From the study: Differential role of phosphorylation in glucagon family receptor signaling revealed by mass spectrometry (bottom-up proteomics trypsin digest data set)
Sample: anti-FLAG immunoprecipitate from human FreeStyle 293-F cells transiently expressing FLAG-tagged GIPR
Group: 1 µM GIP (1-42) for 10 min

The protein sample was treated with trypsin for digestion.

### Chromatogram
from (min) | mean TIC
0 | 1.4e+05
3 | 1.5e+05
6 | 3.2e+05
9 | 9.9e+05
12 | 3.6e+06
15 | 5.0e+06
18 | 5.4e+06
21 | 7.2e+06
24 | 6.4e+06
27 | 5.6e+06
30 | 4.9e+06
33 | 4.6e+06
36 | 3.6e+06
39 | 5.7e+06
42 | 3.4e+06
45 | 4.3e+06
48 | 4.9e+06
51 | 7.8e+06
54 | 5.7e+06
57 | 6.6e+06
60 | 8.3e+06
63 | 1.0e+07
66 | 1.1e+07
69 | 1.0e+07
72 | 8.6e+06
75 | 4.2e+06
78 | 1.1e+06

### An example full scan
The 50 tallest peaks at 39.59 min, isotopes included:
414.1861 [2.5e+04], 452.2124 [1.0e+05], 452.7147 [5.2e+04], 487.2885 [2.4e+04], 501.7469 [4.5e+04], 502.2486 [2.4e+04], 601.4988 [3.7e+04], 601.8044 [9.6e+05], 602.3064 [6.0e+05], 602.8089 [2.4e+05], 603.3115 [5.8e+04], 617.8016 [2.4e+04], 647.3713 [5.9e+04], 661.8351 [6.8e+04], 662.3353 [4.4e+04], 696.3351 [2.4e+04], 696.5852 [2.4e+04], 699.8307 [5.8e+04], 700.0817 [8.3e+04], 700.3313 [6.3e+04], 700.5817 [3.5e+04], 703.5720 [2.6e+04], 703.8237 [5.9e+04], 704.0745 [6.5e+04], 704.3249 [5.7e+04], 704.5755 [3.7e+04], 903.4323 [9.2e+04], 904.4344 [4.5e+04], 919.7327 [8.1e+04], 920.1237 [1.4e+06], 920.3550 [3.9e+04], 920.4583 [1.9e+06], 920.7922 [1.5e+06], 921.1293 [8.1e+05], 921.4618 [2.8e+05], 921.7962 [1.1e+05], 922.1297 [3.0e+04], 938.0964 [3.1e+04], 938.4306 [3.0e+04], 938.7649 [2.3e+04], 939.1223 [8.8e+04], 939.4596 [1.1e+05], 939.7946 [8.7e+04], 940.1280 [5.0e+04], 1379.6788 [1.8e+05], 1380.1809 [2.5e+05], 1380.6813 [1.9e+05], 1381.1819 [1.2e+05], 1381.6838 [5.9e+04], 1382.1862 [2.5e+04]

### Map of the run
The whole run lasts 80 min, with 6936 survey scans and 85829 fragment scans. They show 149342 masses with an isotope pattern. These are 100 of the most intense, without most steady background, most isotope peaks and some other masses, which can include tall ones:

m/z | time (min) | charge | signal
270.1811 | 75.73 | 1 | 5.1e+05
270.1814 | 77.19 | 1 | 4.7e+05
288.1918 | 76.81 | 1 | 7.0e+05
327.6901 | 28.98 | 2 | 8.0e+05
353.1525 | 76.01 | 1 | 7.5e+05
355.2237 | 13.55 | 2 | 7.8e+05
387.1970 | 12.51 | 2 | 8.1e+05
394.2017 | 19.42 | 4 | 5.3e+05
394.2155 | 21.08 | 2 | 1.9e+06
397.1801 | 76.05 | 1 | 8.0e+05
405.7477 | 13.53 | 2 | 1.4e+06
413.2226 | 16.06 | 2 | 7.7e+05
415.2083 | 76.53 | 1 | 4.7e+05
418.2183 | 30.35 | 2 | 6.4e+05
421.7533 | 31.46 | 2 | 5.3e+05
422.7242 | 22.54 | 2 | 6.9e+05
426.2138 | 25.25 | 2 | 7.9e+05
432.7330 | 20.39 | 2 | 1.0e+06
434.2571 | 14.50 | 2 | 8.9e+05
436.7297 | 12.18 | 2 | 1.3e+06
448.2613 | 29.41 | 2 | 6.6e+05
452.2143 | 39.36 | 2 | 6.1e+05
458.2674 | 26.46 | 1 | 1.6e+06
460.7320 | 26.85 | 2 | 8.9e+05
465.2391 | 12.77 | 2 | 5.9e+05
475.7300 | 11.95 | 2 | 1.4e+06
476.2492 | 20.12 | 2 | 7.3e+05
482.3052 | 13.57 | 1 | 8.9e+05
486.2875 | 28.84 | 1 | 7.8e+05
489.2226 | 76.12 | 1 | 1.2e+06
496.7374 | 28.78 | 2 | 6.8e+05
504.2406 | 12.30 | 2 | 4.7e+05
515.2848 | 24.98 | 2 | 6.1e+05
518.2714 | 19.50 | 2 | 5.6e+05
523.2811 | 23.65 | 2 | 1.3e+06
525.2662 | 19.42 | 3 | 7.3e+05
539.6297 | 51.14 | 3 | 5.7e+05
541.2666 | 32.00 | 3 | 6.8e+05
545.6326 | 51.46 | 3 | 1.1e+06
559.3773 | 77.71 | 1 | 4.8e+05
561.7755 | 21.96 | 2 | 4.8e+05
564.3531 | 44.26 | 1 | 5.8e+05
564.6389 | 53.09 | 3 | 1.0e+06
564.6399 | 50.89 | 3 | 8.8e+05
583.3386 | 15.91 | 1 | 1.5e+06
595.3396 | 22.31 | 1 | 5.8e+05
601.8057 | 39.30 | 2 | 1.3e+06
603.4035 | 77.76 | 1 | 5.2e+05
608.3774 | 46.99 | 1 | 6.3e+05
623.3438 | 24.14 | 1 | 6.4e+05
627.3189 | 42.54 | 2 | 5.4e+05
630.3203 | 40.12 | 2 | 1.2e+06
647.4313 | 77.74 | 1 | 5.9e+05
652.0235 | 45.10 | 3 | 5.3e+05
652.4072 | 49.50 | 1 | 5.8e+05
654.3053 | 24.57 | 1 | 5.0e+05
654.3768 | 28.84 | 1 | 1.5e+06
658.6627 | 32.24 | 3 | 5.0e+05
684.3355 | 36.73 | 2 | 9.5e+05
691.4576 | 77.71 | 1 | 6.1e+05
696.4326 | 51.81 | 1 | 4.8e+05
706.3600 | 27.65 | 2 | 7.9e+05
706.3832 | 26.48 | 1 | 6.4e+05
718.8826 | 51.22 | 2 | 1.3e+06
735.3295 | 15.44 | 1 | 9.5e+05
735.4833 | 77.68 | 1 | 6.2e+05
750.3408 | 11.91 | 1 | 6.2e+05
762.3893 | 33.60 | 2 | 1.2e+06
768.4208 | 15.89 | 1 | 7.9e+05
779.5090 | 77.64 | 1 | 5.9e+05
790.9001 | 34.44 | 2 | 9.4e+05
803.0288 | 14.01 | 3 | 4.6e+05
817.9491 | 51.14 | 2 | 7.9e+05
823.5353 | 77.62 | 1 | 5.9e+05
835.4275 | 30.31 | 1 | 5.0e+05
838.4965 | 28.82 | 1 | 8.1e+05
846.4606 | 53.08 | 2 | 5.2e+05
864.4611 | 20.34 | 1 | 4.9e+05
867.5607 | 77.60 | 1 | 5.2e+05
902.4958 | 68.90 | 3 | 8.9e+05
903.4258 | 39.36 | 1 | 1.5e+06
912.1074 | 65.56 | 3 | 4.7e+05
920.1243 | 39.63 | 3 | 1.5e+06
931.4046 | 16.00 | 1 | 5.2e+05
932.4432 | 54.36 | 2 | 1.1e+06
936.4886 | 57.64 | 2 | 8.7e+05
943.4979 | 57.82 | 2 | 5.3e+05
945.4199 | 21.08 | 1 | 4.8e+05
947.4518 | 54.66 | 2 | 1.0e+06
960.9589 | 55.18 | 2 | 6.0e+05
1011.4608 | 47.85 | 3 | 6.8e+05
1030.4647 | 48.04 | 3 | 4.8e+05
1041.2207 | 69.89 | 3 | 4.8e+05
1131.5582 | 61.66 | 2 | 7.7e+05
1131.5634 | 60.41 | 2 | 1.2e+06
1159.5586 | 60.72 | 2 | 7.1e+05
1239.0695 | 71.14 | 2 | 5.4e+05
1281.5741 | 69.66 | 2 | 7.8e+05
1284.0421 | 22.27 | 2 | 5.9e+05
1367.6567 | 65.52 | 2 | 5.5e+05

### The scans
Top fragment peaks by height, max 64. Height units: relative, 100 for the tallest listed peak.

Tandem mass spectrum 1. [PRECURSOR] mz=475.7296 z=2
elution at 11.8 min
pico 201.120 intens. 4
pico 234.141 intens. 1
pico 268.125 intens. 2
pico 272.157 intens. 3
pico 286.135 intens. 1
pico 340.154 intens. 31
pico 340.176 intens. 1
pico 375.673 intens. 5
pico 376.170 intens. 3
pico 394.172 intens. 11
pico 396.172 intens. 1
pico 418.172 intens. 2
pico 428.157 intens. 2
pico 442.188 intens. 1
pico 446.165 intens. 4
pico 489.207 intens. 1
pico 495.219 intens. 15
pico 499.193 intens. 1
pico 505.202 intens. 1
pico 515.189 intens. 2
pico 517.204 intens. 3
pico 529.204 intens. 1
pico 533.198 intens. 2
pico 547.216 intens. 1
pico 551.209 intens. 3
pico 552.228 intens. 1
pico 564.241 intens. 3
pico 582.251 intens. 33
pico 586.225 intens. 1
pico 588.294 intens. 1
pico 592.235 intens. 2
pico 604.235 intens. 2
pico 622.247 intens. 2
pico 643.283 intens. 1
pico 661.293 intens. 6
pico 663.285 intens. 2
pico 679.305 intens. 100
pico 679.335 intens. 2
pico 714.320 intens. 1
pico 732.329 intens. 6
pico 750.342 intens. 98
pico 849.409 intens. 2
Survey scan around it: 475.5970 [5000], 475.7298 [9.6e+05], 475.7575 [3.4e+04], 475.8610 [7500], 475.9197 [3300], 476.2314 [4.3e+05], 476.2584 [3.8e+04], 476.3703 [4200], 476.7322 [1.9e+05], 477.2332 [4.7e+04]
Fragment assignments:
201.120 → b2
234.141 → y2
268.125 → int. PST-H2O
272.157 → b3
286.135 → int. PST
340.154 → y6²⁺
375.673 → y7²⁺
394.172 → y3
446.165 → int. PSTC(cam)
495.219 → y4
533.198 → int. PSTC(cam)S
564.241 → y5-H2O
582.251 → y5
661.293 → y6-H2O
679.305 → y6
732.329 → y7-H2O
750.342 → y7
849.409 → y8
Ranked matches:
* TVAPSTC(cam)SK [99%]

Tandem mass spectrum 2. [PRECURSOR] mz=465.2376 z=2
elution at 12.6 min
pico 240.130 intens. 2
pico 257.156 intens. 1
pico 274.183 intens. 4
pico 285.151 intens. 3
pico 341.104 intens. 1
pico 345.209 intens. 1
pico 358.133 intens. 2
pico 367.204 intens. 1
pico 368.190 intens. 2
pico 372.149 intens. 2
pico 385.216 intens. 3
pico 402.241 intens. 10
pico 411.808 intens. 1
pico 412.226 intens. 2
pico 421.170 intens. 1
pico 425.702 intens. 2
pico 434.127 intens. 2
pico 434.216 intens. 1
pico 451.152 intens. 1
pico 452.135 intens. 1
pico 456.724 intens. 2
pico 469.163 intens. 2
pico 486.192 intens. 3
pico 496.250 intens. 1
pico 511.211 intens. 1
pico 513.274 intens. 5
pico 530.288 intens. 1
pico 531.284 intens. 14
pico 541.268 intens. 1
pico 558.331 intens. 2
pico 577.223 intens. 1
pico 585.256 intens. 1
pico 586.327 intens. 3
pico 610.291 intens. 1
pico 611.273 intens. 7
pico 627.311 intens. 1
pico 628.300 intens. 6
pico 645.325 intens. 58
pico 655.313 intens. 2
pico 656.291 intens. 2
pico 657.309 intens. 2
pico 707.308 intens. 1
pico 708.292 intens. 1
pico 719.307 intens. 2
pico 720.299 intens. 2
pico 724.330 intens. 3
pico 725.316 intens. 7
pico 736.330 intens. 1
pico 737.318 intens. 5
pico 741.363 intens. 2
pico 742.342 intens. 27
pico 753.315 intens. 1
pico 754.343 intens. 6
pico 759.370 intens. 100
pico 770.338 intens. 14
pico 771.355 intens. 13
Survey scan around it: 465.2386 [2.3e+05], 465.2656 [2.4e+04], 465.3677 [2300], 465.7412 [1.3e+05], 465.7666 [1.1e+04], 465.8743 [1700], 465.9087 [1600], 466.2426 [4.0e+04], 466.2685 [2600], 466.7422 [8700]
Fragment assignments:
257.156 → y2-NH3
274.183 → y2
285.151 → b4
434.216 → y3
456.724 → precursor-NH3²⁺
496.250 → b7
645.325 → y6
656.291 → b8
Ranked matches:
* AAAAGGPC(cam)VR [30%]
Protein: Nucleoporin NUP188 (NUP188, Q5SRE5), if the peptide is right

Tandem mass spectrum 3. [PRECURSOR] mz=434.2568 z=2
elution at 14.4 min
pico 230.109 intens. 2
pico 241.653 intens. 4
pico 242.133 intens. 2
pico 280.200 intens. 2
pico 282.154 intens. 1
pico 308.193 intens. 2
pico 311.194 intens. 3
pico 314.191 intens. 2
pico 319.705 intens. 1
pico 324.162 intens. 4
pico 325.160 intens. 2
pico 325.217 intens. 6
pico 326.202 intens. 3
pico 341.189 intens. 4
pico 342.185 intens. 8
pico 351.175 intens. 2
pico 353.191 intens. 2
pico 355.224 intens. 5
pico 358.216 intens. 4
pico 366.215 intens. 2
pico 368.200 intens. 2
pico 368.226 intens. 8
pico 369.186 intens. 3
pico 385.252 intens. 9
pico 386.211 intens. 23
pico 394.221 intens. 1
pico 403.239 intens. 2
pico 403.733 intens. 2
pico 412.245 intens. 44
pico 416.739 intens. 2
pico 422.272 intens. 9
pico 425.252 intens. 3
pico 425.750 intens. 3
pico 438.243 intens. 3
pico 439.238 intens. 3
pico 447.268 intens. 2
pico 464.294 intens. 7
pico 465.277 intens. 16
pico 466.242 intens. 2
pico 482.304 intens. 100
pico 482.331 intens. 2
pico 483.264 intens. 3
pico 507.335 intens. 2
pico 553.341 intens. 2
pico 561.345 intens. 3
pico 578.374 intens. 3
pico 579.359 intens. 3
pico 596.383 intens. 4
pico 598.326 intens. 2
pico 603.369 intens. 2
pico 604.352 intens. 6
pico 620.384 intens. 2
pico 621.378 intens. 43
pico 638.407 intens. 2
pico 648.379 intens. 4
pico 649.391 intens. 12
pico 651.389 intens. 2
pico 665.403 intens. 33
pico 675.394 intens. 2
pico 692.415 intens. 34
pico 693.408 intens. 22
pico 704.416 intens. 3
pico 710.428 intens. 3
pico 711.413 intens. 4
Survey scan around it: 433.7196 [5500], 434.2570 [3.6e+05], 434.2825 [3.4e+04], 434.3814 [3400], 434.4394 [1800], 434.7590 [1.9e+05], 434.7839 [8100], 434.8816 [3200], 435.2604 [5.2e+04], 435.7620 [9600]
Fragment assignments:
230.109 → b2
241.653 → y4²⁺
242.133 → b4²⁺
308.193 → int. PPL
311.194 → y5-NH3²⁺
319.705 → y5²⁺
355.224 → y6²⁺
358.216 → a3
368.200 → b3-H2O
368.226 → y3-NH3
369.186 → b3-NH3
385.252 → y3
386.211 → b3
425.252 → precursor-H2O²⁺
425.750 → precursor-H2O²⁺ 13C
464.294 → y4-H2O
465.277 → y4-NH3
482.304 → y4
483.264 → b4
621.378 → y5-NH3
638.407 → y5
675.394 → b6-H2O
692.415 → y6-NH3
Ranked matches:
* (cam)-TARPPLR [90%]

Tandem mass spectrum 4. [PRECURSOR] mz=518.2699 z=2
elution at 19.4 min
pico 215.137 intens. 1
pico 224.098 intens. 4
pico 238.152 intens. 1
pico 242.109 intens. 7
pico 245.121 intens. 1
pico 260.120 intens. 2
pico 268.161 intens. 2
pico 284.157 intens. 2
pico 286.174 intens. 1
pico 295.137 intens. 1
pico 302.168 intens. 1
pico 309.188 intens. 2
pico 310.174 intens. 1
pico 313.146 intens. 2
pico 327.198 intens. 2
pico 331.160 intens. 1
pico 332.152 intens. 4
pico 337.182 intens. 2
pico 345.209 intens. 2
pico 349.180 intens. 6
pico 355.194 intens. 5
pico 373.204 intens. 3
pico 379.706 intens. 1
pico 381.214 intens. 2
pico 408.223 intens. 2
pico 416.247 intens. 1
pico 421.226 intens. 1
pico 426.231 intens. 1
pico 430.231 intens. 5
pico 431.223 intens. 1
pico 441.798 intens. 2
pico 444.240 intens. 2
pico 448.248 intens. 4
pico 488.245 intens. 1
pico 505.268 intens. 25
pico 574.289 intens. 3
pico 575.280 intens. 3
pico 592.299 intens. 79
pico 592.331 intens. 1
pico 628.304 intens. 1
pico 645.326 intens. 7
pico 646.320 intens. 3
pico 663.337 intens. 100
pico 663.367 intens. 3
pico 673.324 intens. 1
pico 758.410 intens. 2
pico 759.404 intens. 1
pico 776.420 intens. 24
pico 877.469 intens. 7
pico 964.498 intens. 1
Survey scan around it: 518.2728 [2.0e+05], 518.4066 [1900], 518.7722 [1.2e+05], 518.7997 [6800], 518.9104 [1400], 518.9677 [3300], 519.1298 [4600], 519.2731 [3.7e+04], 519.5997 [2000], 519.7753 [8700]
Fragment assignments:
215.137 → int. TL
242.109 → b3-H2O
245.121 → y2-NH3
260.120 → b3
268.161 → int. TLA-H2O
284.157 → int. STL-H2O
286.174 → int. TLA
302.168 → int. STL
331.160 → int. SGVS
332.152 → y3-NH3
345.209 → a4
349.180 → y3
355.194 → b4-H2O
373.204 → b4
379.706 → y8-H2O²⁺
416.247 → a5
426.231 → b5-H2O
430.231 → y9-H2O²⁺
431.223 → y4-NH3
444.240 → b5
448.248 → y4
488.245 → y5-NH3
505.268 → y5
574.289 → y6-H2O
575.280 → y6-NH3
592.299 → y6
645.326 → y7-H2O
663.337 → y7
758.410 → y8-H2O
776.420 → y8
877.469 → y9
964.498 → y10
Ranked matches:
* ASTLASGVSSR [99%]

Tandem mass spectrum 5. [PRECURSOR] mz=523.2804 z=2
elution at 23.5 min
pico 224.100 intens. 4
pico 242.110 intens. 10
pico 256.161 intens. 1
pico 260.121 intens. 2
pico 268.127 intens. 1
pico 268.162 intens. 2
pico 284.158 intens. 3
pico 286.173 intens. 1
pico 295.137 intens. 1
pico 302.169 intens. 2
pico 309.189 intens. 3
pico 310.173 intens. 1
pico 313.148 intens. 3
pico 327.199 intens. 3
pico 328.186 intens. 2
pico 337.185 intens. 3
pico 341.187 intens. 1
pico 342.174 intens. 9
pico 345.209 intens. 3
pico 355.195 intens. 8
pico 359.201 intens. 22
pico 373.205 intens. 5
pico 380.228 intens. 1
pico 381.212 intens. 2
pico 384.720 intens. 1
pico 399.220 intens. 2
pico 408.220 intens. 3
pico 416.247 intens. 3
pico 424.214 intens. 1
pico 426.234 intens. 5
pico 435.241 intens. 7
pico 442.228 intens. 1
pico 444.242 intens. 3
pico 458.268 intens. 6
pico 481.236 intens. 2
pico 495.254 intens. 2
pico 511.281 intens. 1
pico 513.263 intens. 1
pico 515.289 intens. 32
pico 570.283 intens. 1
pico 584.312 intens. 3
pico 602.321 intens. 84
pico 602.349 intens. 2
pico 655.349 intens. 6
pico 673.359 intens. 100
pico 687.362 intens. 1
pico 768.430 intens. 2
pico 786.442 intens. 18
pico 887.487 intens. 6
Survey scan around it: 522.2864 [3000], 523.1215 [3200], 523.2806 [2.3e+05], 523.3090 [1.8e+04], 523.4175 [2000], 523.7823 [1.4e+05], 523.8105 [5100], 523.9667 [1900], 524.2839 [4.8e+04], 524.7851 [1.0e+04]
Fragment assignments:
242.110 → b3-H2O
260.121 → b3
268.162 → int. TLA-H2O
284.158 → int. VPS
286.173 → int. TLA
302.169 → int. STL
337.185 → y7²⁺
341.187 → y3-H2O
342.174 → y3-NH3
345.209 → a4
355.195 → b4-H2O
359.201 → y3
373.205 → b4
384.720 → y8-H2O²⁺
416.247 → a5
426.234 → b5-H2O
435.241 → y9-H2O²⁺
444.242 → b5
458.268 → y4
513.263 → b6-H2O
515.289 → y5
570.283 → b7-H2O
584.312 → y6-H2O
602.321 → y6
655.349 → y7-H2O
673.359 → y7
687.362 → b8
768.430 → y8-H2O
786.442 → y8
887.487 → y9
Ranked matches:
* ASTLASGVPSR [99%]

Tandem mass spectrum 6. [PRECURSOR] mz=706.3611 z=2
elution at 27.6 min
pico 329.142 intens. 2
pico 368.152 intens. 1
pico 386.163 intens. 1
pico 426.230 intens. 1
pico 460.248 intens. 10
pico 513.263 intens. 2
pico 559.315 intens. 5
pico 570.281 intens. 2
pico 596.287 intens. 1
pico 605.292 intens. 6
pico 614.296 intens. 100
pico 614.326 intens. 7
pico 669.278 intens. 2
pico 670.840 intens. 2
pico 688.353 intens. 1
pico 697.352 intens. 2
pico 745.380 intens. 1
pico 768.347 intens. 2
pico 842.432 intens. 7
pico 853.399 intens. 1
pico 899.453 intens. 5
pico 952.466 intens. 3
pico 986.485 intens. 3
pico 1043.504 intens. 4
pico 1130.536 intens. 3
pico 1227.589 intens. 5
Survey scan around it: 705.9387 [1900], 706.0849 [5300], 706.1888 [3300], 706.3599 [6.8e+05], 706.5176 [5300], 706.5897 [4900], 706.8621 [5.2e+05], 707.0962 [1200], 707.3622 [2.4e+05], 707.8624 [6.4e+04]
Fragment assignments:
329.142 → int. PSGS
386.163 → int. PSGSG
426.230 → b5
460.248 → y4
513.263 → b6
559.315 → y5
570.281 → b7
605.292 → y13-H2O²⁺
614.296 → y13²⁺
670.840 → y14²⁺
688.353 → y6
697.352 → precursor-H2O²⁺
745.380 → y7
842.432 → y8
853.399 → b10
899.453 → y9
952.466 → b11
986.485 → y10
1043.504 → y11
1130.536 → y12
1227.589 → y13
Ranked matches:
* ALPSGSGPGEVPTSR [99%]
Protein: Gastric inhibitory polypeptide receptor (GIPR, P48546)

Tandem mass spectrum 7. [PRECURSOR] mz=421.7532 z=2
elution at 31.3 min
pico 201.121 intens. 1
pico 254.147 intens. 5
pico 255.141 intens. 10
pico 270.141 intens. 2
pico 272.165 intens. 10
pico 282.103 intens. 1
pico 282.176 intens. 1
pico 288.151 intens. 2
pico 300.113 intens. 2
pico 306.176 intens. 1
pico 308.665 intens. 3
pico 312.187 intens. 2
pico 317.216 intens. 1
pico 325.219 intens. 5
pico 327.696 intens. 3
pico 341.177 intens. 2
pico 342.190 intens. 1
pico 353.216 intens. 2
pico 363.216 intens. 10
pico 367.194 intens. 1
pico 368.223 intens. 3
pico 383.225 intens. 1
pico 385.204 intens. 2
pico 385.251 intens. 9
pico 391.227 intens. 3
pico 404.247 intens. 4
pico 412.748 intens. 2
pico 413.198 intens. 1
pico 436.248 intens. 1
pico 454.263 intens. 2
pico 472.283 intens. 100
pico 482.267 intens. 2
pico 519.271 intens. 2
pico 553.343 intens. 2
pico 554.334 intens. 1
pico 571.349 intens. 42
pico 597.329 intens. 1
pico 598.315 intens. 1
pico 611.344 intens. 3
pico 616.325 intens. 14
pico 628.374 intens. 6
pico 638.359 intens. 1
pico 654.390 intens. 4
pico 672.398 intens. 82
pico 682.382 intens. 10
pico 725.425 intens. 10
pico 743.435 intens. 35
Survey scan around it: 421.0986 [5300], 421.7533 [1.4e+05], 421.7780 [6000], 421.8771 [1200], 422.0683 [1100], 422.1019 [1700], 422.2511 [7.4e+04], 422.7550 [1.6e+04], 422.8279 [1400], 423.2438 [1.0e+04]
Fragment assignments:
201.121 → int. TV
254.147 → b3-H2O
255.141 → y2-NH3
270.141 → int. TVS-H2O
272.165 → y2
288.151 → int. TVS
327.696 → y6-H2O²⁺
353.216 → b4-H2O
363.216 → y7-H2O²⁺
368.223 → y3-NH3
385.251 → y3
412.748 → precursor-H2O²⁺
472.283 → y4
553.343 → y5-H2O
554.334 → y5-NH3
571.349 → b6
654.390 → y6-H2O
672.398 → y6
725.425 → y7-H2O
743.435 → y7
Ranked matches:
* VATVSLPR [99%]
Protein: Trypsin (P00761, Sus scrofa), a common contaminant

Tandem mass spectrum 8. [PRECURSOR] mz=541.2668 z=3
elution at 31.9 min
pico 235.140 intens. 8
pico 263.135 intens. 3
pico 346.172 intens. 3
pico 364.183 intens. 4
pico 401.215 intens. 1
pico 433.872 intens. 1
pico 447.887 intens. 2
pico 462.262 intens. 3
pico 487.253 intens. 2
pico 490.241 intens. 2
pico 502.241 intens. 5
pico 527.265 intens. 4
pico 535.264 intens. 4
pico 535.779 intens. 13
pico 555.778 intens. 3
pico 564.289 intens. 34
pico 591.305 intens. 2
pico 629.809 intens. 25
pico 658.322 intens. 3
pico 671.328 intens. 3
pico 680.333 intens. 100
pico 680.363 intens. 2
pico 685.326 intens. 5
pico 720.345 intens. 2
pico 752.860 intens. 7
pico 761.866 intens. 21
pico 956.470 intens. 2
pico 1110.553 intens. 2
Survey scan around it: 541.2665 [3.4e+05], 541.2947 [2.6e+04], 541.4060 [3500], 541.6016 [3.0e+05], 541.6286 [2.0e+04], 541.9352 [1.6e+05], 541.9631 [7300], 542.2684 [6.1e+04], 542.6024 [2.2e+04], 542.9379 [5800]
Fragment assignments:
235.140 → a2
263.135 → b2
346.172 → b3-H2O
364.183 → b3
462.262 → y4
487.253 → y8²⁺
527.265 → y9-NH3²⁺
535.264 → precursor-H2O³⁺
535.779 → y9²⁺
555.778 → y10-NH3²⁺
564.289 → y10²⁺
591.305 → y5
629.809 → y11²⁺
671.328 → y12-H2O²⁺
680.333 → y12²⁺
720.345 → y6
752.860 → y13-H2O²⁺
761.866 → y13²⁺
956.470 → y8-NH3
1110.553 → y10-NH3
Ranked matches:
* VYTMGPPREELSSR [99%]

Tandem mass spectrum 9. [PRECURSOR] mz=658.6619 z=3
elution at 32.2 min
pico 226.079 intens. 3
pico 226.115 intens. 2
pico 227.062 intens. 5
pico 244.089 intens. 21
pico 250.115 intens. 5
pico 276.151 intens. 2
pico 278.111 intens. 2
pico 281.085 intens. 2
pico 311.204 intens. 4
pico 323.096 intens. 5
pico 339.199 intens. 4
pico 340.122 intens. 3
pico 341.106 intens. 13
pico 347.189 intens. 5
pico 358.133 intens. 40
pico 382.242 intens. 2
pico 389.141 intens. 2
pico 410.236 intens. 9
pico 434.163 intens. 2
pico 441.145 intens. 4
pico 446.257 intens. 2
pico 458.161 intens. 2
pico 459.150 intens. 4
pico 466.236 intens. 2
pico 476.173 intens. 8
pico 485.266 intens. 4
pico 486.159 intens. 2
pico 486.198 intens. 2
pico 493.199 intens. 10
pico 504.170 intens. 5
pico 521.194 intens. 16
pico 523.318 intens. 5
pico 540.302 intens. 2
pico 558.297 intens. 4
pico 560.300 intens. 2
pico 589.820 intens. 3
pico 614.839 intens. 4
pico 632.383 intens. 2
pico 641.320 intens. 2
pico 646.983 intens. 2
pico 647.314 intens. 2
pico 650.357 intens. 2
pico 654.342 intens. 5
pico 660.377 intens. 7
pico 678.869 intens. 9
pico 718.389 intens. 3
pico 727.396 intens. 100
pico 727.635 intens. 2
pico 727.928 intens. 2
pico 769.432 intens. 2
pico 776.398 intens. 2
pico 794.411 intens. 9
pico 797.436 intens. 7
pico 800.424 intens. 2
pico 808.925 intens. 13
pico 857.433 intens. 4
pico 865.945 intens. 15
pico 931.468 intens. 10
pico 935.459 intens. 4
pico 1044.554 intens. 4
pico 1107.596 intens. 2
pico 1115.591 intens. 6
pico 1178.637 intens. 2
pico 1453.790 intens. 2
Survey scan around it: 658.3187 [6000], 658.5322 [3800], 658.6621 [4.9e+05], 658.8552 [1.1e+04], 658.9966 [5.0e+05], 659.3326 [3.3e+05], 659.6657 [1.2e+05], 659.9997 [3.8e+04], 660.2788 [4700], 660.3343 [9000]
Fragment assignments:
226.079 → b2-H2O
226.115 → int. PGA
227.062 → b2-NH3
244.089 → b2
250.115 → int. NY-CO
276.151 → y2
278.111 → int. NY
339.199 → int. PGAI
340.122 → b3-H2O
341.106 → b3-NH3
347.189 → y3
358.133 → b3
410.236 → int. PGAIA
446.257 → y4
466.236 → y8²⁺
493.199 → a4
504.170 → b4-NH3
521.194 → b4
523.318 → int. PGAIAI
558.297 → y10²⁺
560.300 → y5
614.839 → y11²⁺
650.357 → y12²⁺
678.869 → y13²⁺
718.389 → y14-H2O²⁺
727.396 → y14²⁺
776.398 → y7-H2O
794.411 → y7
808.925 → y15²⁺
857.433 → y16-NH3²⁺
865.945 → y16²⁺
931.468 → y8
1044.554 → y9
1115.591 → y10
1453.790 → y14
Ranked matches:
* DQNYPGAIAIHHPNVAEK [99%]
Protein: Protease 1 (P15636, Achromobacter lyticus), a common contaminant

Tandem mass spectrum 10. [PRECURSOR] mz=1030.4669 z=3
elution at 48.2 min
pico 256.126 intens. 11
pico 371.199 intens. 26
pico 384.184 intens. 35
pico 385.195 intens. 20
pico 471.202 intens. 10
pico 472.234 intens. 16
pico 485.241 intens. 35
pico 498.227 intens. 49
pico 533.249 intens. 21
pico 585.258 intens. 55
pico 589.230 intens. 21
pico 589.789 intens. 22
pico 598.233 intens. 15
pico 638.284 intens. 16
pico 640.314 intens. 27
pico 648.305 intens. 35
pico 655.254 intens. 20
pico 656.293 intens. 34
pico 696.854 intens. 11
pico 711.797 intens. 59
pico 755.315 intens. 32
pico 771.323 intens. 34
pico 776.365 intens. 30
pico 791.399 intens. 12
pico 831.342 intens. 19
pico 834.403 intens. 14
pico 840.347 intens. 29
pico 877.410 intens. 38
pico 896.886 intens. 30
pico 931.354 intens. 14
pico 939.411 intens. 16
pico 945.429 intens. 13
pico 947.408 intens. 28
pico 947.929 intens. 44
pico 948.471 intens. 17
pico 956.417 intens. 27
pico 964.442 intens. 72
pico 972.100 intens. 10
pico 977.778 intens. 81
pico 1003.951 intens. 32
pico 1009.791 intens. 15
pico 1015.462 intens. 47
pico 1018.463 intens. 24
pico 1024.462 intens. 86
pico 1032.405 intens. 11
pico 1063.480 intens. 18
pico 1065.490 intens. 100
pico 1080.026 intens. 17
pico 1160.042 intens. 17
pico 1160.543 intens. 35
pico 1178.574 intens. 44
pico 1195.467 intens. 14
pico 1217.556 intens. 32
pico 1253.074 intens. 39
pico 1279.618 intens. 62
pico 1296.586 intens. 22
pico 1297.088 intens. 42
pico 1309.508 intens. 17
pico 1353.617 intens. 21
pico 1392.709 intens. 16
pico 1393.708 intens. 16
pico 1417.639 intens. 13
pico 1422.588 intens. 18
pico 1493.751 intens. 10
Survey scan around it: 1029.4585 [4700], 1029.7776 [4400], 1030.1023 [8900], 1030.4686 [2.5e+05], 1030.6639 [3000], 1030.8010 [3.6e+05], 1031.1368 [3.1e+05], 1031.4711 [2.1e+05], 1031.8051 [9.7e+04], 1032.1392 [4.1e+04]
Fragment assignments:
256.126 → b2
371.199 → y3
384.184 → b3
485.241 → y4
498.227 → b4
533.249 → y9²⁺
585.258 → b5
589.789 → y10²⁺
638.284 → b6-H2O
640.314 → y11²⁺
648.305 → y5
656.293 → b6
696.854 → y12²⁺
771.323 → b7
776.365 → y6
834.403 → y15²⁺
877.410 → y7
931.354 → b8
945.429 → y25³⁺
947.408 → y8-NH3
964.442 → y8
977.778 → y26³⁺
1024.462 → precursor-H2O³⁺
1032.405 → b9
1065.490 → y9
1080.026 → y19²⁺
1160.042 → y20²⁺
1160.543 → y20²⁺ 13C
1178.574 → y10
1195.467 → b10
1217.556 → y21²⁺
1253.074 → y22²⁺
1279.618 → y11
1296.586 → y23²⁺
1297.088 → y23²⁺ 13C
1309.508 → b11
1353.617 → y24²⁺
1392.709 → y12
1393.708 → y12 13C
1417.639 → y25²⁺
1422.588 → b12
1493.751 → y13
Ranked matches:
* (cam)-TPQNSADC(cam)TYNLSSTLTLTSTQYNSHK [70%]

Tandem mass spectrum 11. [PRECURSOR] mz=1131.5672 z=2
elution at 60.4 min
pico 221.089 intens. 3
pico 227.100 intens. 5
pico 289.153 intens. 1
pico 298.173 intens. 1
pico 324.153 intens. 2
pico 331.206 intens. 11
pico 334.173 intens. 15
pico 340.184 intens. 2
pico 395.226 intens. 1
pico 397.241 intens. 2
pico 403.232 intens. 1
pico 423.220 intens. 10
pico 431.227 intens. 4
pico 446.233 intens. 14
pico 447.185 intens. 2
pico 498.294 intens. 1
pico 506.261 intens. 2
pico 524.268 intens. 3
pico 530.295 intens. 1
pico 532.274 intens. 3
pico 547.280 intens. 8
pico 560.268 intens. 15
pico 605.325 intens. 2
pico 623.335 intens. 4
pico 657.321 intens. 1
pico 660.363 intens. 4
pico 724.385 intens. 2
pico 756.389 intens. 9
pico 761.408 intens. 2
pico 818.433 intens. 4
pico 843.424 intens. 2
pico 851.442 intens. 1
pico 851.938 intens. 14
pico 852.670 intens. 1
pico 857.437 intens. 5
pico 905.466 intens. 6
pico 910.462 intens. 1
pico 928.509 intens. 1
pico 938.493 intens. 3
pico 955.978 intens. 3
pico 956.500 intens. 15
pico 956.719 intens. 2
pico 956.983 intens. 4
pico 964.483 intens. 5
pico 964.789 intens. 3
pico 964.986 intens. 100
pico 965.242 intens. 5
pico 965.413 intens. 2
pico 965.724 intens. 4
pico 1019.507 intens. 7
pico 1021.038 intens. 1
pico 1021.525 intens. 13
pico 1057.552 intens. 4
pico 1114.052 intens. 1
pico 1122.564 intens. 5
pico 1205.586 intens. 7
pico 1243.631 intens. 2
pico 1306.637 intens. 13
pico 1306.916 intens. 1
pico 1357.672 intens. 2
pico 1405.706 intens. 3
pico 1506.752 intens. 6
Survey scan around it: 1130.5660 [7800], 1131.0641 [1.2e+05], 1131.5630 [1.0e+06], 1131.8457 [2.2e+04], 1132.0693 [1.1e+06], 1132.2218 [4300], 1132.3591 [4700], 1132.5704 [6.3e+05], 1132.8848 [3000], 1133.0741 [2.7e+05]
Fragment assignments:
221.089 → b2
227.100 → int. PE
298.173 → int. PVT
324.153 → int. PEP
331.206 → y3
334.173 → b3
340.184 → int. LPE
397.241 → int. PVTV
403.232 → a4
423.220 → int. PEPV
431.227 → b4
446.233 → y4
498.294 → int. PVTVT
524.268 → int. PEPVT
532.274 → a5
547.280 → y5
560.268 → b5
623.335 → int. PEPVTV
657.321 → b6
660.363 → y6
756.389 → b7
761.408 → y7
818.433 → y8
843.424 → y16-NH3²⁺
851.938 → y16²⁺
857.437 → b8
905.466 → y9
928.509 → a9
938.493 → b9-H2O
955.978 → y18-H2O²⁺
956.500 → b9
964.986 → y18²⁺
1019.507 → y10
1021.525 → y19²⁺
1057.552 → b10
1122.564 → precursor-H2O²⁺
1205.586 → y11
1243.631 → b11
1306.637 → y12
1357.672 → b12
1405.706 → y13
1506.752 → y14
Ranked matches:
* GYLPEPVTVTWNSGTLTN(deam)GVR [99%]

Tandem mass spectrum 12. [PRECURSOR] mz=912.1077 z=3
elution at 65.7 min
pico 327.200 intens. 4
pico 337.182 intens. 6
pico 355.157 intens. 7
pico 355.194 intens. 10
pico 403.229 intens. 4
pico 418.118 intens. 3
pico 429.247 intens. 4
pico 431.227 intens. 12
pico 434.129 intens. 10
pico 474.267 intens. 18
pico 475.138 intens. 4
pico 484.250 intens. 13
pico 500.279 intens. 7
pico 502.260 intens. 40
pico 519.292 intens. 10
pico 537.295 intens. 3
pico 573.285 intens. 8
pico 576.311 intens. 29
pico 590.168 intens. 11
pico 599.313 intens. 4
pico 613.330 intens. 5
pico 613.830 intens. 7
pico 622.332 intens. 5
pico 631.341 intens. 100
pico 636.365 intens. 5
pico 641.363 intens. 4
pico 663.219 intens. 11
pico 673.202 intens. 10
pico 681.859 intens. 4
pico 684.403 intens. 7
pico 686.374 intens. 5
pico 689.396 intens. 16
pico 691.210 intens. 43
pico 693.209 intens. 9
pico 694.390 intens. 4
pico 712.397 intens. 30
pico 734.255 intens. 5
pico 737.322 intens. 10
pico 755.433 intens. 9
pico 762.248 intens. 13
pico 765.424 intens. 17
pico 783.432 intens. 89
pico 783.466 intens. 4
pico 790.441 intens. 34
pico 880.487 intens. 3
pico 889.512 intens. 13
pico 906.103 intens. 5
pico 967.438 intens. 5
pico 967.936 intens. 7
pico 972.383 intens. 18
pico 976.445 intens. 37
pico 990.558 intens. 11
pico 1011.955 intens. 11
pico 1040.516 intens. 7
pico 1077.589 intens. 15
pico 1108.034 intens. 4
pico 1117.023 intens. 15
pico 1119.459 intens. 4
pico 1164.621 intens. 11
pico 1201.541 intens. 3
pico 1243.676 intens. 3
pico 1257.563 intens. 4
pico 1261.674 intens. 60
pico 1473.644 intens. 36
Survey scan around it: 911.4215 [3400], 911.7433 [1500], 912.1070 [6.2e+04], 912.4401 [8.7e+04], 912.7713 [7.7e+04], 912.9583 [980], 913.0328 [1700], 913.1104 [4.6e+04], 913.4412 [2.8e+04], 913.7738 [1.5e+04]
Fragment assignments:
327.200 → a4
337.182 → b4-H2O
355.194 → b4
418.118 → int. PC(cam)C(cam)
429.247 → int. FPLA
431.227 → int. PSVF
434.129 → int. C(cam)GDT
474.267 → a5
475.138 → int. PC(cam)C(cam)G
484.250 → b5-H2O
502.260 → b5
519.292 → y4
573.285 → int. PSSTVT
576.311 → y5
590.168 → int. PC(cam)C(cam)GD
599.313 → b6
622.332 → y12-H2O²⁺
631.341 → y12²⁺
641.363 → int. PSVFPL
681.859 → y13²⁺
684.403 → a7
689.396 → y6
691.210 → int. PC(cam)C(cam)GDT
694.390 → b7-H2O
712.397 → b7
765.424 → b8-H2O
783.432 → b8
790.441 → y7
880.487 → b9
889.512 → y8
906.103 → precursor-H2O³⁺
967.438 → y18-H2O²⁺
967.936 → y18-NH3²⁺
976.445 → y18²⁺
990.558 → y9
1011.955 → y19²⁺
1040.516 → b10
1077.589 → y10
1108.034 → y21-H2O²⁺
1117.023 → y21²⁺
1164.621 → y11
1257.563 → b12
1261.674 → y12
1473.644 → b14
Ranked matches:
* APSVFPLAPC(cam)C(cam)GDTPSSTVTLGC(cam)LVK [99%]

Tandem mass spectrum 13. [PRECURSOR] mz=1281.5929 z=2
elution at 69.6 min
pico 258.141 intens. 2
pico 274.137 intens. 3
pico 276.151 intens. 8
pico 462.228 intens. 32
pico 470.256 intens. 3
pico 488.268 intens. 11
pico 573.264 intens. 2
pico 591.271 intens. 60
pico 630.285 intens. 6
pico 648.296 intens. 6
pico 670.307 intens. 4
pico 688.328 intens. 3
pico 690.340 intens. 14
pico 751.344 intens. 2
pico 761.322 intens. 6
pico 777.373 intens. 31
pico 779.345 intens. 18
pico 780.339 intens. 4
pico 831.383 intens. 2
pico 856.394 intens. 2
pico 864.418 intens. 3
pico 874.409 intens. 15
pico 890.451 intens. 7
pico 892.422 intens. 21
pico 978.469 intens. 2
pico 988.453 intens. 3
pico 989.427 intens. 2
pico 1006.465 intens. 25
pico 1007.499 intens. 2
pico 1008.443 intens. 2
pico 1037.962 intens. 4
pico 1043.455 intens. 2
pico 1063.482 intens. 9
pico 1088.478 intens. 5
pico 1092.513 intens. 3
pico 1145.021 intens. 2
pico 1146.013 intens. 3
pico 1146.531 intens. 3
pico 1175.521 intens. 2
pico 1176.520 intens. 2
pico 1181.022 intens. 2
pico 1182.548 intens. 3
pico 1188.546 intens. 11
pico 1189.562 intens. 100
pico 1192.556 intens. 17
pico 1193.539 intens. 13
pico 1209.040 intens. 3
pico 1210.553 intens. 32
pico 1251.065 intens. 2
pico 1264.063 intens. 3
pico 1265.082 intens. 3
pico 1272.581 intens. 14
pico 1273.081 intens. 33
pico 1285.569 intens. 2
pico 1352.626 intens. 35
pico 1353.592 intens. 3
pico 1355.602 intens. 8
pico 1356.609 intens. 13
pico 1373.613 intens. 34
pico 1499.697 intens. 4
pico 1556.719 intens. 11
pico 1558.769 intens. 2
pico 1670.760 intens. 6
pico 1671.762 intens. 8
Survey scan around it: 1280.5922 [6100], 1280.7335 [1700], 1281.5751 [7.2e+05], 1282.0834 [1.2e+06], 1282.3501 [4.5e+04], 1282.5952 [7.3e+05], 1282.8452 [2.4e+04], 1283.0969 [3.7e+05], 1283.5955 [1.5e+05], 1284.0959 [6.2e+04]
Fragment assignments:
258.141 → y2-H2O
274.137 → b3
276.151 → y2
462.228 → y3
470.256 → b5-H2O
488.268 → b5
573.264 → y4-H2O
591.271 → y4
630.285 → b6-H2O
648.296 → b6
690.340 → y5
751.344 → a7
761.322 → b7-H2O
777.373 → y6
779.345 → b7
874.409 → b8-H2O
890.451 → y7
892.422 → b8
978.469 → a9
988.453 → b9-H2O
989.427 → b9-NH3
1006.465 → b9
1037.962 → y17²⁺
1063.482 → b10
1088.478 → y18²⁺
1092.513 → y9
1145.021 → y19²⁺
1188.546 → y20²⁺
1189.562 → y10
1192.556 → b11-H2O
1193.539 → b11-NH3
1210.553 → b11
1272.581 → precursor-H2O²⁺
1273.081 → precursor-NH3²⁺
1352.626 → y11
1355.602 → b12-H2O
1356.609 → b12-H2O 13C
1373.613 → b12
1499.697 → y12
1556.719 → y13
1670.760 → y14
1671.762 → y14 13C
Ranked matches:
* SVSLTC(cam)MINGFYPSDISVEWEK [99%]

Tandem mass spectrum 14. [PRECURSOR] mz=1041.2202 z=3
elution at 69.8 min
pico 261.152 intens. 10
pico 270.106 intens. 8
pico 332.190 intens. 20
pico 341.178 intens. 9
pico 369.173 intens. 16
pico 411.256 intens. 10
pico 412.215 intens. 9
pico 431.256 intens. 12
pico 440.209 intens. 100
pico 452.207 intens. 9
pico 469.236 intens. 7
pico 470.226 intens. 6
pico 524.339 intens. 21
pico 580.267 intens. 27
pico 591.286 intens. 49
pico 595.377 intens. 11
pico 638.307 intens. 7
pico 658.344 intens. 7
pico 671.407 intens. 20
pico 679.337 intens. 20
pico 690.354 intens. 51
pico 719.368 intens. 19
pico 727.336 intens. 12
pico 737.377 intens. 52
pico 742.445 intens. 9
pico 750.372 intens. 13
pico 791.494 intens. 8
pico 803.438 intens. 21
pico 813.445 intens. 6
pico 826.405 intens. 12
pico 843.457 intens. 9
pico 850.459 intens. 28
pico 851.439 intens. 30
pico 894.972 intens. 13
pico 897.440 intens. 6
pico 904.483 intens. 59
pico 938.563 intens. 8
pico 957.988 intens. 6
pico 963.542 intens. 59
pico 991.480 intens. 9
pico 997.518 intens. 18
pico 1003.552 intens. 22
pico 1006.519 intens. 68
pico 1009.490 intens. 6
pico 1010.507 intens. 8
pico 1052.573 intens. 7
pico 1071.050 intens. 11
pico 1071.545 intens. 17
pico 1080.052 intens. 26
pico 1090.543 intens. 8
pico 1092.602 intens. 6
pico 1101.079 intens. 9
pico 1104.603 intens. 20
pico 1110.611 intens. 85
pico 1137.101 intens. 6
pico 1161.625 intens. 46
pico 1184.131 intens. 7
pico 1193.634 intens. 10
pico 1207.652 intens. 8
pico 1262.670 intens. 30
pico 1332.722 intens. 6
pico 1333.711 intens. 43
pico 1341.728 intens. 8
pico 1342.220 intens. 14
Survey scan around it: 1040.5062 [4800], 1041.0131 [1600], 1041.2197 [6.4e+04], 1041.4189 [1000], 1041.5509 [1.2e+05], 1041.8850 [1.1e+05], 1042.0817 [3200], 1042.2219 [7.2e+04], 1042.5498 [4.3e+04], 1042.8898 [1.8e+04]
Fragment assignments:
261.152 → y2
270.106 → b2
332.190 → y3
341.178 → a3
369.173 → b3
411.256 → int. PTVL
412.215 → a4
431.256 → y4
440.209 → b4
452.207 → int. PPAAD
524.339 → int. PTVLI
580.267 → int. PPAADQ
591.286 → y5
638.307 → b6
658.344 → y13-H2O²⁺
671.407 → int. PTVLIF
690.354 → y6
719.368 → b7-H2O
737.377 → b7
803.438 → y7
850.459 → b8
904.483 → y8
957.988 → y19²⁺
963.542 → b9
997.518 → y20-H2O²⁺
1003.552 → y9
1006.519 → y20²⁺
1071.050 → y21-H2O²⁺
1071.545 → y21-NH3²⁺
1080.052 → y21²⁺
1092.602 → b10-H2O
1104.603 → y10
1110.611 → b10
1161.625 → y11
1184.131 → y23-H2O²⁺
1207.652 → b11
1262.670 → y12
1332.722 → y26-H2O²⁺
1333.711 → y13
1341.728 → y26²⁺
1342.220 → y26²⁺ 13C
Ranked matches:
* (cam)-DPVAPTVLIFPPAADQVATGTVTIVC(cam)VANK [50%]
* D(cam)PVAPTVLIFPPAADQVATGTVTIVC(cam)VANK [10%]

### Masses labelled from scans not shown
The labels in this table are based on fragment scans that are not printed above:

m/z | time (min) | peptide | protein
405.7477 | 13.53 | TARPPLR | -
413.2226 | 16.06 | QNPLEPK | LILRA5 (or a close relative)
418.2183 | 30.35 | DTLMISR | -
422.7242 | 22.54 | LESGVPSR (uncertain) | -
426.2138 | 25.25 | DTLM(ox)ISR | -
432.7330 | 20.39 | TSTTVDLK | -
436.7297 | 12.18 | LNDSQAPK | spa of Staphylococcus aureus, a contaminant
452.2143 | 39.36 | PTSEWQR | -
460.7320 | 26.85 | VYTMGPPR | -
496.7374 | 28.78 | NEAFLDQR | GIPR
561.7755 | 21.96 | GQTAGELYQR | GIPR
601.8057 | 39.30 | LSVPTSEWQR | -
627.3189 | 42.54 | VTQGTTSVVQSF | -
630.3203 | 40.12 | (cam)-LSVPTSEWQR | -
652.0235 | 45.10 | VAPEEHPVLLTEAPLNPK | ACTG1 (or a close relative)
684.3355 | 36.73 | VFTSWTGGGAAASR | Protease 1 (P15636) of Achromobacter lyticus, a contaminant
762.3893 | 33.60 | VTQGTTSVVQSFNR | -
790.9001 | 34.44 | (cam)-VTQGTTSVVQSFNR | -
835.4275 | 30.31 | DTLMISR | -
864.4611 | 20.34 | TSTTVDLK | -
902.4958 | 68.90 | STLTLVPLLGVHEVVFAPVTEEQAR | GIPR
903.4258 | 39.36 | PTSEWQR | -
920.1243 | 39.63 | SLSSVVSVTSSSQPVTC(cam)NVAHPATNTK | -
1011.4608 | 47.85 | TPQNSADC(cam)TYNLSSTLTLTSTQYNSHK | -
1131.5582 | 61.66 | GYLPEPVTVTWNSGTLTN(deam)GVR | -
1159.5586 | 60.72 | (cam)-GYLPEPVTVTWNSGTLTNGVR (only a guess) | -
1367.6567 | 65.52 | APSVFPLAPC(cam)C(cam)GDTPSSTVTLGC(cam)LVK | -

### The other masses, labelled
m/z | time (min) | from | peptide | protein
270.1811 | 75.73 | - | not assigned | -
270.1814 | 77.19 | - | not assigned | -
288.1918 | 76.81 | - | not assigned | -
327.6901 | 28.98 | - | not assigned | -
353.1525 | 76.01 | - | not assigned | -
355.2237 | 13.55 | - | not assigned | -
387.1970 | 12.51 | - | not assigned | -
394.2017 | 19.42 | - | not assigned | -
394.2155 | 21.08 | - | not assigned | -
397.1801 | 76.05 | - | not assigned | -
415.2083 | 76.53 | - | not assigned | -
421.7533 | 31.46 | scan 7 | VATVSLPR | Trypsin (P00761) of Sus scrofa, a contaminant
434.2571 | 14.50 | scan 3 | (cam)-TARPPLR | -
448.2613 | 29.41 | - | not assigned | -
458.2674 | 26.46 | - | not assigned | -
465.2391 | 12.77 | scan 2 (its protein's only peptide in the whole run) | AAAAGGPC(cam)VR (only a guess) | NUP188, if the peptide is right (rests on one peptide)
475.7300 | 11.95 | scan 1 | TVAPSTC(cam)SK | -
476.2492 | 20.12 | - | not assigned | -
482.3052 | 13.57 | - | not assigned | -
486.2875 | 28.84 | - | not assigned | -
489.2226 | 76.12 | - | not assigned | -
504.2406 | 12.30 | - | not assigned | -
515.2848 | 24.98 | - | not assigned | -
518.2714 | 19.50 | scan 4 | ASTLASGVSSR | -
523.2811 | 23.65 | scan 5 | ASTLASGVPSR | -
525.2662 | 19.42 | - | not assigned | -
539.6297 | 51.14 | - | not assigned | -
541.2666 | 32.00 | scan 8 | VYTMGPPREELSSR | -
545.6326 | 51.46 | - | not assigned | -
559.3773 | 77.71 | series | probably a PEG-type polymer or detergent, in a series 44.026 Da apart in neutral mass | -
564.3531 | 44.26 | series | probably a PEG-type polymer or detergent, in a series 44.026 Da apart in neutral mass | -
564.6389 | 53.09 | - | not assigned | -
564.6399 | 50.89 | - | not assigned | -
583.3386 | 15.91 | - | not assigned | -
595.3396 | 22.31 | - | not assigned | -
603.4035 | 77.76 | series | probably a PEG-type polymer or detergent, in a series 44.026 Da apart in neutral mass | -
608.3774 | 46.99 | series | probably a PEG-type polymer or detergent, in a series 44.026 Da apart in neutral mass | -
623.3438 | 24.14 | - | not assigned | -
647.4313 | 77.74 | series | probably a PEG-type polymer or detergent, in a series 44.026 Da apart in neutral mass | -
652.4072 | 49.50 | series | probably a PEG-type polymer or detergent, in a series 44.026 Da apart in neutral mass | -
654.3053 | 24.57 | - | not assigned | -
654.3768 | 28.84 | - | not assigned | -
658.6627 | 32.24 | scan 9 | DQNYPGAIAIHHPNVAEK | Protease 1 (P15636) of Achromobacter lyticus, a contaminant
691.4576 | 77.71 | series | probably a PEG-type polymer or detergent, in a series 44.026 Da apart in neutral mass | -
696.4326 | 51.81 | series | probably a PEG-type polymer or detergent, in a series 44.026 Da apart in neutral mass | -
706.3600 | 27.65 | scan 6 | ALPSGSGPGEVPTSR | GIPR
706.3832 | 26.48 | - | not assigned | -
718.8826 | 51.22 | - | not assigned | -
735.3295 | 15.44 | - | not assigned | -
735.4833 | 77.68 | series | probably a PEG-type polymer or detergent, in a series 44.026 Da apart in neutral mass | -
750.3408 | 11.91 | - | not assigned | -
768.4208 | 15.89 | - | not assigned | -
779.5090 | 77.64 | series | probably a PEG-type polymer or detergent, in a series 44.026 Da apart in neutral mass | -
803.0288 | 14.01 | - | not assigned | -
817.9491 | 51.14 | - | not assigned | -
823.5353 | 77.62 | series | probably a PEG-type polymer or detergent, in a series 44.026 Da apart in neutral mass | -
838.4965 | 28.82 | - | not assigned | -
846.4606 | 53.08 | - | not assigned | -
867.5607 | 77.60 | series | probably a PEG-type polymer or detergent, in a series 44.026 Da apart in neutral mass | -
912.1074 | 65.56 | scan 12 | APSVFPLAPC(cam)C(cam)GDTPSSTVTLGC(cam)LVK | -
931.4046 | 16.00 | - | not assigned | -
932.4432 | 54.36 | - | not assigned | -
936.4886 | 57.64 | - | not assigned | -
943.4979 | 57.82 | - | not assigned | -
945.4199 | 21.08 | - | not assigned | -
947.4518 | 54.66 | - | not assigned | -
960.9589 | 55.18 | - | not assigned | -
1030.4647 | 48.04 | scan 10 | (cam)-TPQNSADC(cam)TYNLSSTLTLTSTQYNSHK (uncertain) | -
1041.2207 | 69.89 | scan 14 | (cam)-DPVAPTVLIFPPAADQVATGTVTIVC(cam)VANK (uncertain) | -
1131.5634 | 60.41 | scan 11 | GYLPEPVTVTWNSGTLTN(deam)GVR | -
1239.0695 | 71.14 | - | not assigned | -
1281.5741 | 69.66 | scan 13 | SVSLTC(cam)MINGFYPSDISVEWEK | -
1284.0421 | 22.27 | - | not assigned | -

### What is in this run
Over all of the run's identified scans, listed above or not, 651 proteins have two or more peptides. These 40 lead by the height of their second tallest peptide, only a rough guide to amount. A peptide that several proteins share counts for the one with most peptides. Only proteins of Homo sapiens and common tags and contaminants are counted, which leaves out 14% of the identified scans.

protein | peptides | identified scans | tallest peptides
Gastric inhibitory polypeptide receptor (GIPR, P48546) | 61 | 278 | 8.9e+05 7.9e+05 6.8e+05
Protease 1 (P15636, Achromobacter lyticus), a common contaminant | 31 | 270 | 9.5e+05 5.0e+05 4.6e+05
Actin, cytoplasmic 2 (ACTG1, P63261) | 43 | 252 | 5.3e+05 4.5e+05 3.6e+05
Heat shock 70 kDa protein 1A (HSPA1A, P0DMV8) | 62 | 385 | 3.5e+05 2.8e+05 2.8e+05
Immunoglobulin G-binding protein A (spa, P38507, Staphylococcus aureus), a common contaminant | 35 | 171 | 1.3e+06 2.8e+05 2.5e+05
Elongation factor 1-alpha 1 (EEF1A1, P68104) (or a close relative) | 26 | 166 | 2.6e+05 2.4e+05 2.2e+05
Myosin light polypeptide 6 (MYL6, P60660) | 10 | 63 | 2.6e+05 2.4e+05 1.7e+05
Tubulin alpha-1A chain (TUBA1A, Q71U36) (or a close relative) | 40 | 196 | 2.8e+05 2.2e+05 2.1e+05
Ubiquitin-ribosomal protein eS31 fusion protein (RPS27A, P62979) | 10 | 36 | 2.4e+05 1.9e+05 1.8e+05
Elongation factor 1-gamma (EEF1G, P26641) | 45 | 227 | 2.0e+05 1.6e+05 1.5e+05
Myosin-9 (MYH9, P35579) | 147 | 726 | 1.6e+05 1.5e+05 1.5e+05
Tubulin beta chain (TUBB, P07437) | 42 | 258 | 1.6e+05 1.3e+05 1.3e+05
Myosin regulatory light chain 12A (MYL12A, P19105) (or a close relative) | 17 | 124 | 2.0e+05 1.3e+05 8.3e+04
Elongation factor 1-delta (EEF1D, P29692) | 23 | 107 | 1.7e+05 1.3e+05 1.3e+05
Elongation factor 1-beta (EEF1B2, P24534) | 14 | 64 | 1.4e+05 1.1e+05 1.0e+05
Tubulin alpha-1B chain (TUBA1B, P68363) (or a close relative) | 2 | 16 | 1.4e+05 1.1e+05
Calmodulin-1 (CALM1, P0DP23) | 8 | 26 | 1.1e+05 9.4e+04 8.7e+04
ADP/ATP translocase 2 (SLC25A5, P05141) | 16 | 28 | 1.3e+05 8.9e+04 3.1e+04
Myosin light chain 6B (MYL6B, P14649) | 11 | 26 | 3.0e+05 8.6e+04 1.0e+04
Sarcoplasmic/endoplasmic reticulum calcium ATPase 2 (ATP2A2, P16615) | 51 | 192 | 2.0e+05 7.9e+04 7.3e+04
Albumin (ALB, P02768) | 4 | 16 | 7.7e+04 7.5e+04 7600
Albumin (ALB, P02769, Bos taurus), a common contaminant | 51 | 202 | 7.6e+04 6.0e+04 5.4e+04
Isoform 2 of Tropomyosin alpha-3 chain (TPM3, P06753-2) | 10 | 33 | 6.0e+04 6.0e+04 3.9e+04
Small ribosomal subunit protein uS13 (RPS18, P62269) | 12 | 40 | 1.4e+05 5.7e+04 5.5e+04
Heterogeneous nuclear ribonucleoproteins C1/C2 (HNRNPC, P07910) | 14 | 34 | 5.4e+04 5.2e+04 3.1e+04
Small ribosomal subunit protein eS25 (RPS25, P62851) | 4 | 14 | 5.3e+04 5.2e+04 4.3e+04
Vimentin (VIM, P08670) | 36 | 105 | 1.3e+05 4.9e+04 4.6e+04
Tropomyosin alpha-4 chain (TPM4, P67936) | 17 | 63 | 8.9e+04 4.8e+04 3.5e+04
Isoform 3 of Tropomyosin alpha-1 chain (TPM1, P09493-3) (or a close relative) | 4 | 7 | 8.1e+04 4.8e+04 1.1e+04
Prohibitin-2 (PHB2, Q99623) | 19 | 70 | 6.1e+04 4.5e+04 4.4e+04
Small ribosomal subunit protein eS19 (RPS19, P39019) | 10 | 31 | 4.5e+04 4.5e+04 4.1e+04
Myosin-10 (MYH10, P35580) | 86 | 237 | 5.2e+04 4.4e+04 3.5e+04
Stalled ribosome sensor GCN1 (GCN1, Q92616) | 92 | 159 | 3.6e+05 4.2e+04 3.9e+04
BAG family molecular chaperone regulator 2 (BAG2, O95816) | 12 | 36 | 4.3e+04 3.7e+04 3.1e+04
Large ribosomal subunit protein P2 (RPLP2, P05387) | 7 | 29 | 3.9e+04 3.7e+04 2.1e+04
Tubulin beta-4B chain (TUBB4B, P68371) | 5 | 20 | 3.8e+04 3.7e+04 1.3e+04
Calnexin (CANX, P27824) | 27 | 82 | 3.7e+04 3.5e+04 3.0e+04
Small ribosomal subunit protein uS7 (RPS5, P46782) | 10 | 27 | 5.7e+04 3.4e+04 2.4e+04
Small ribosomal subunit protein eS7 (RPS7, P62081) | 8 | 23 | 3.5e+04 3.4e+04 2.0e+04
Keratin, type II cytoskeletal 1 (KRT1, P04264), a common contaminant | 32 | 64 | 9.1e+04 3.3e+04 3.3e+04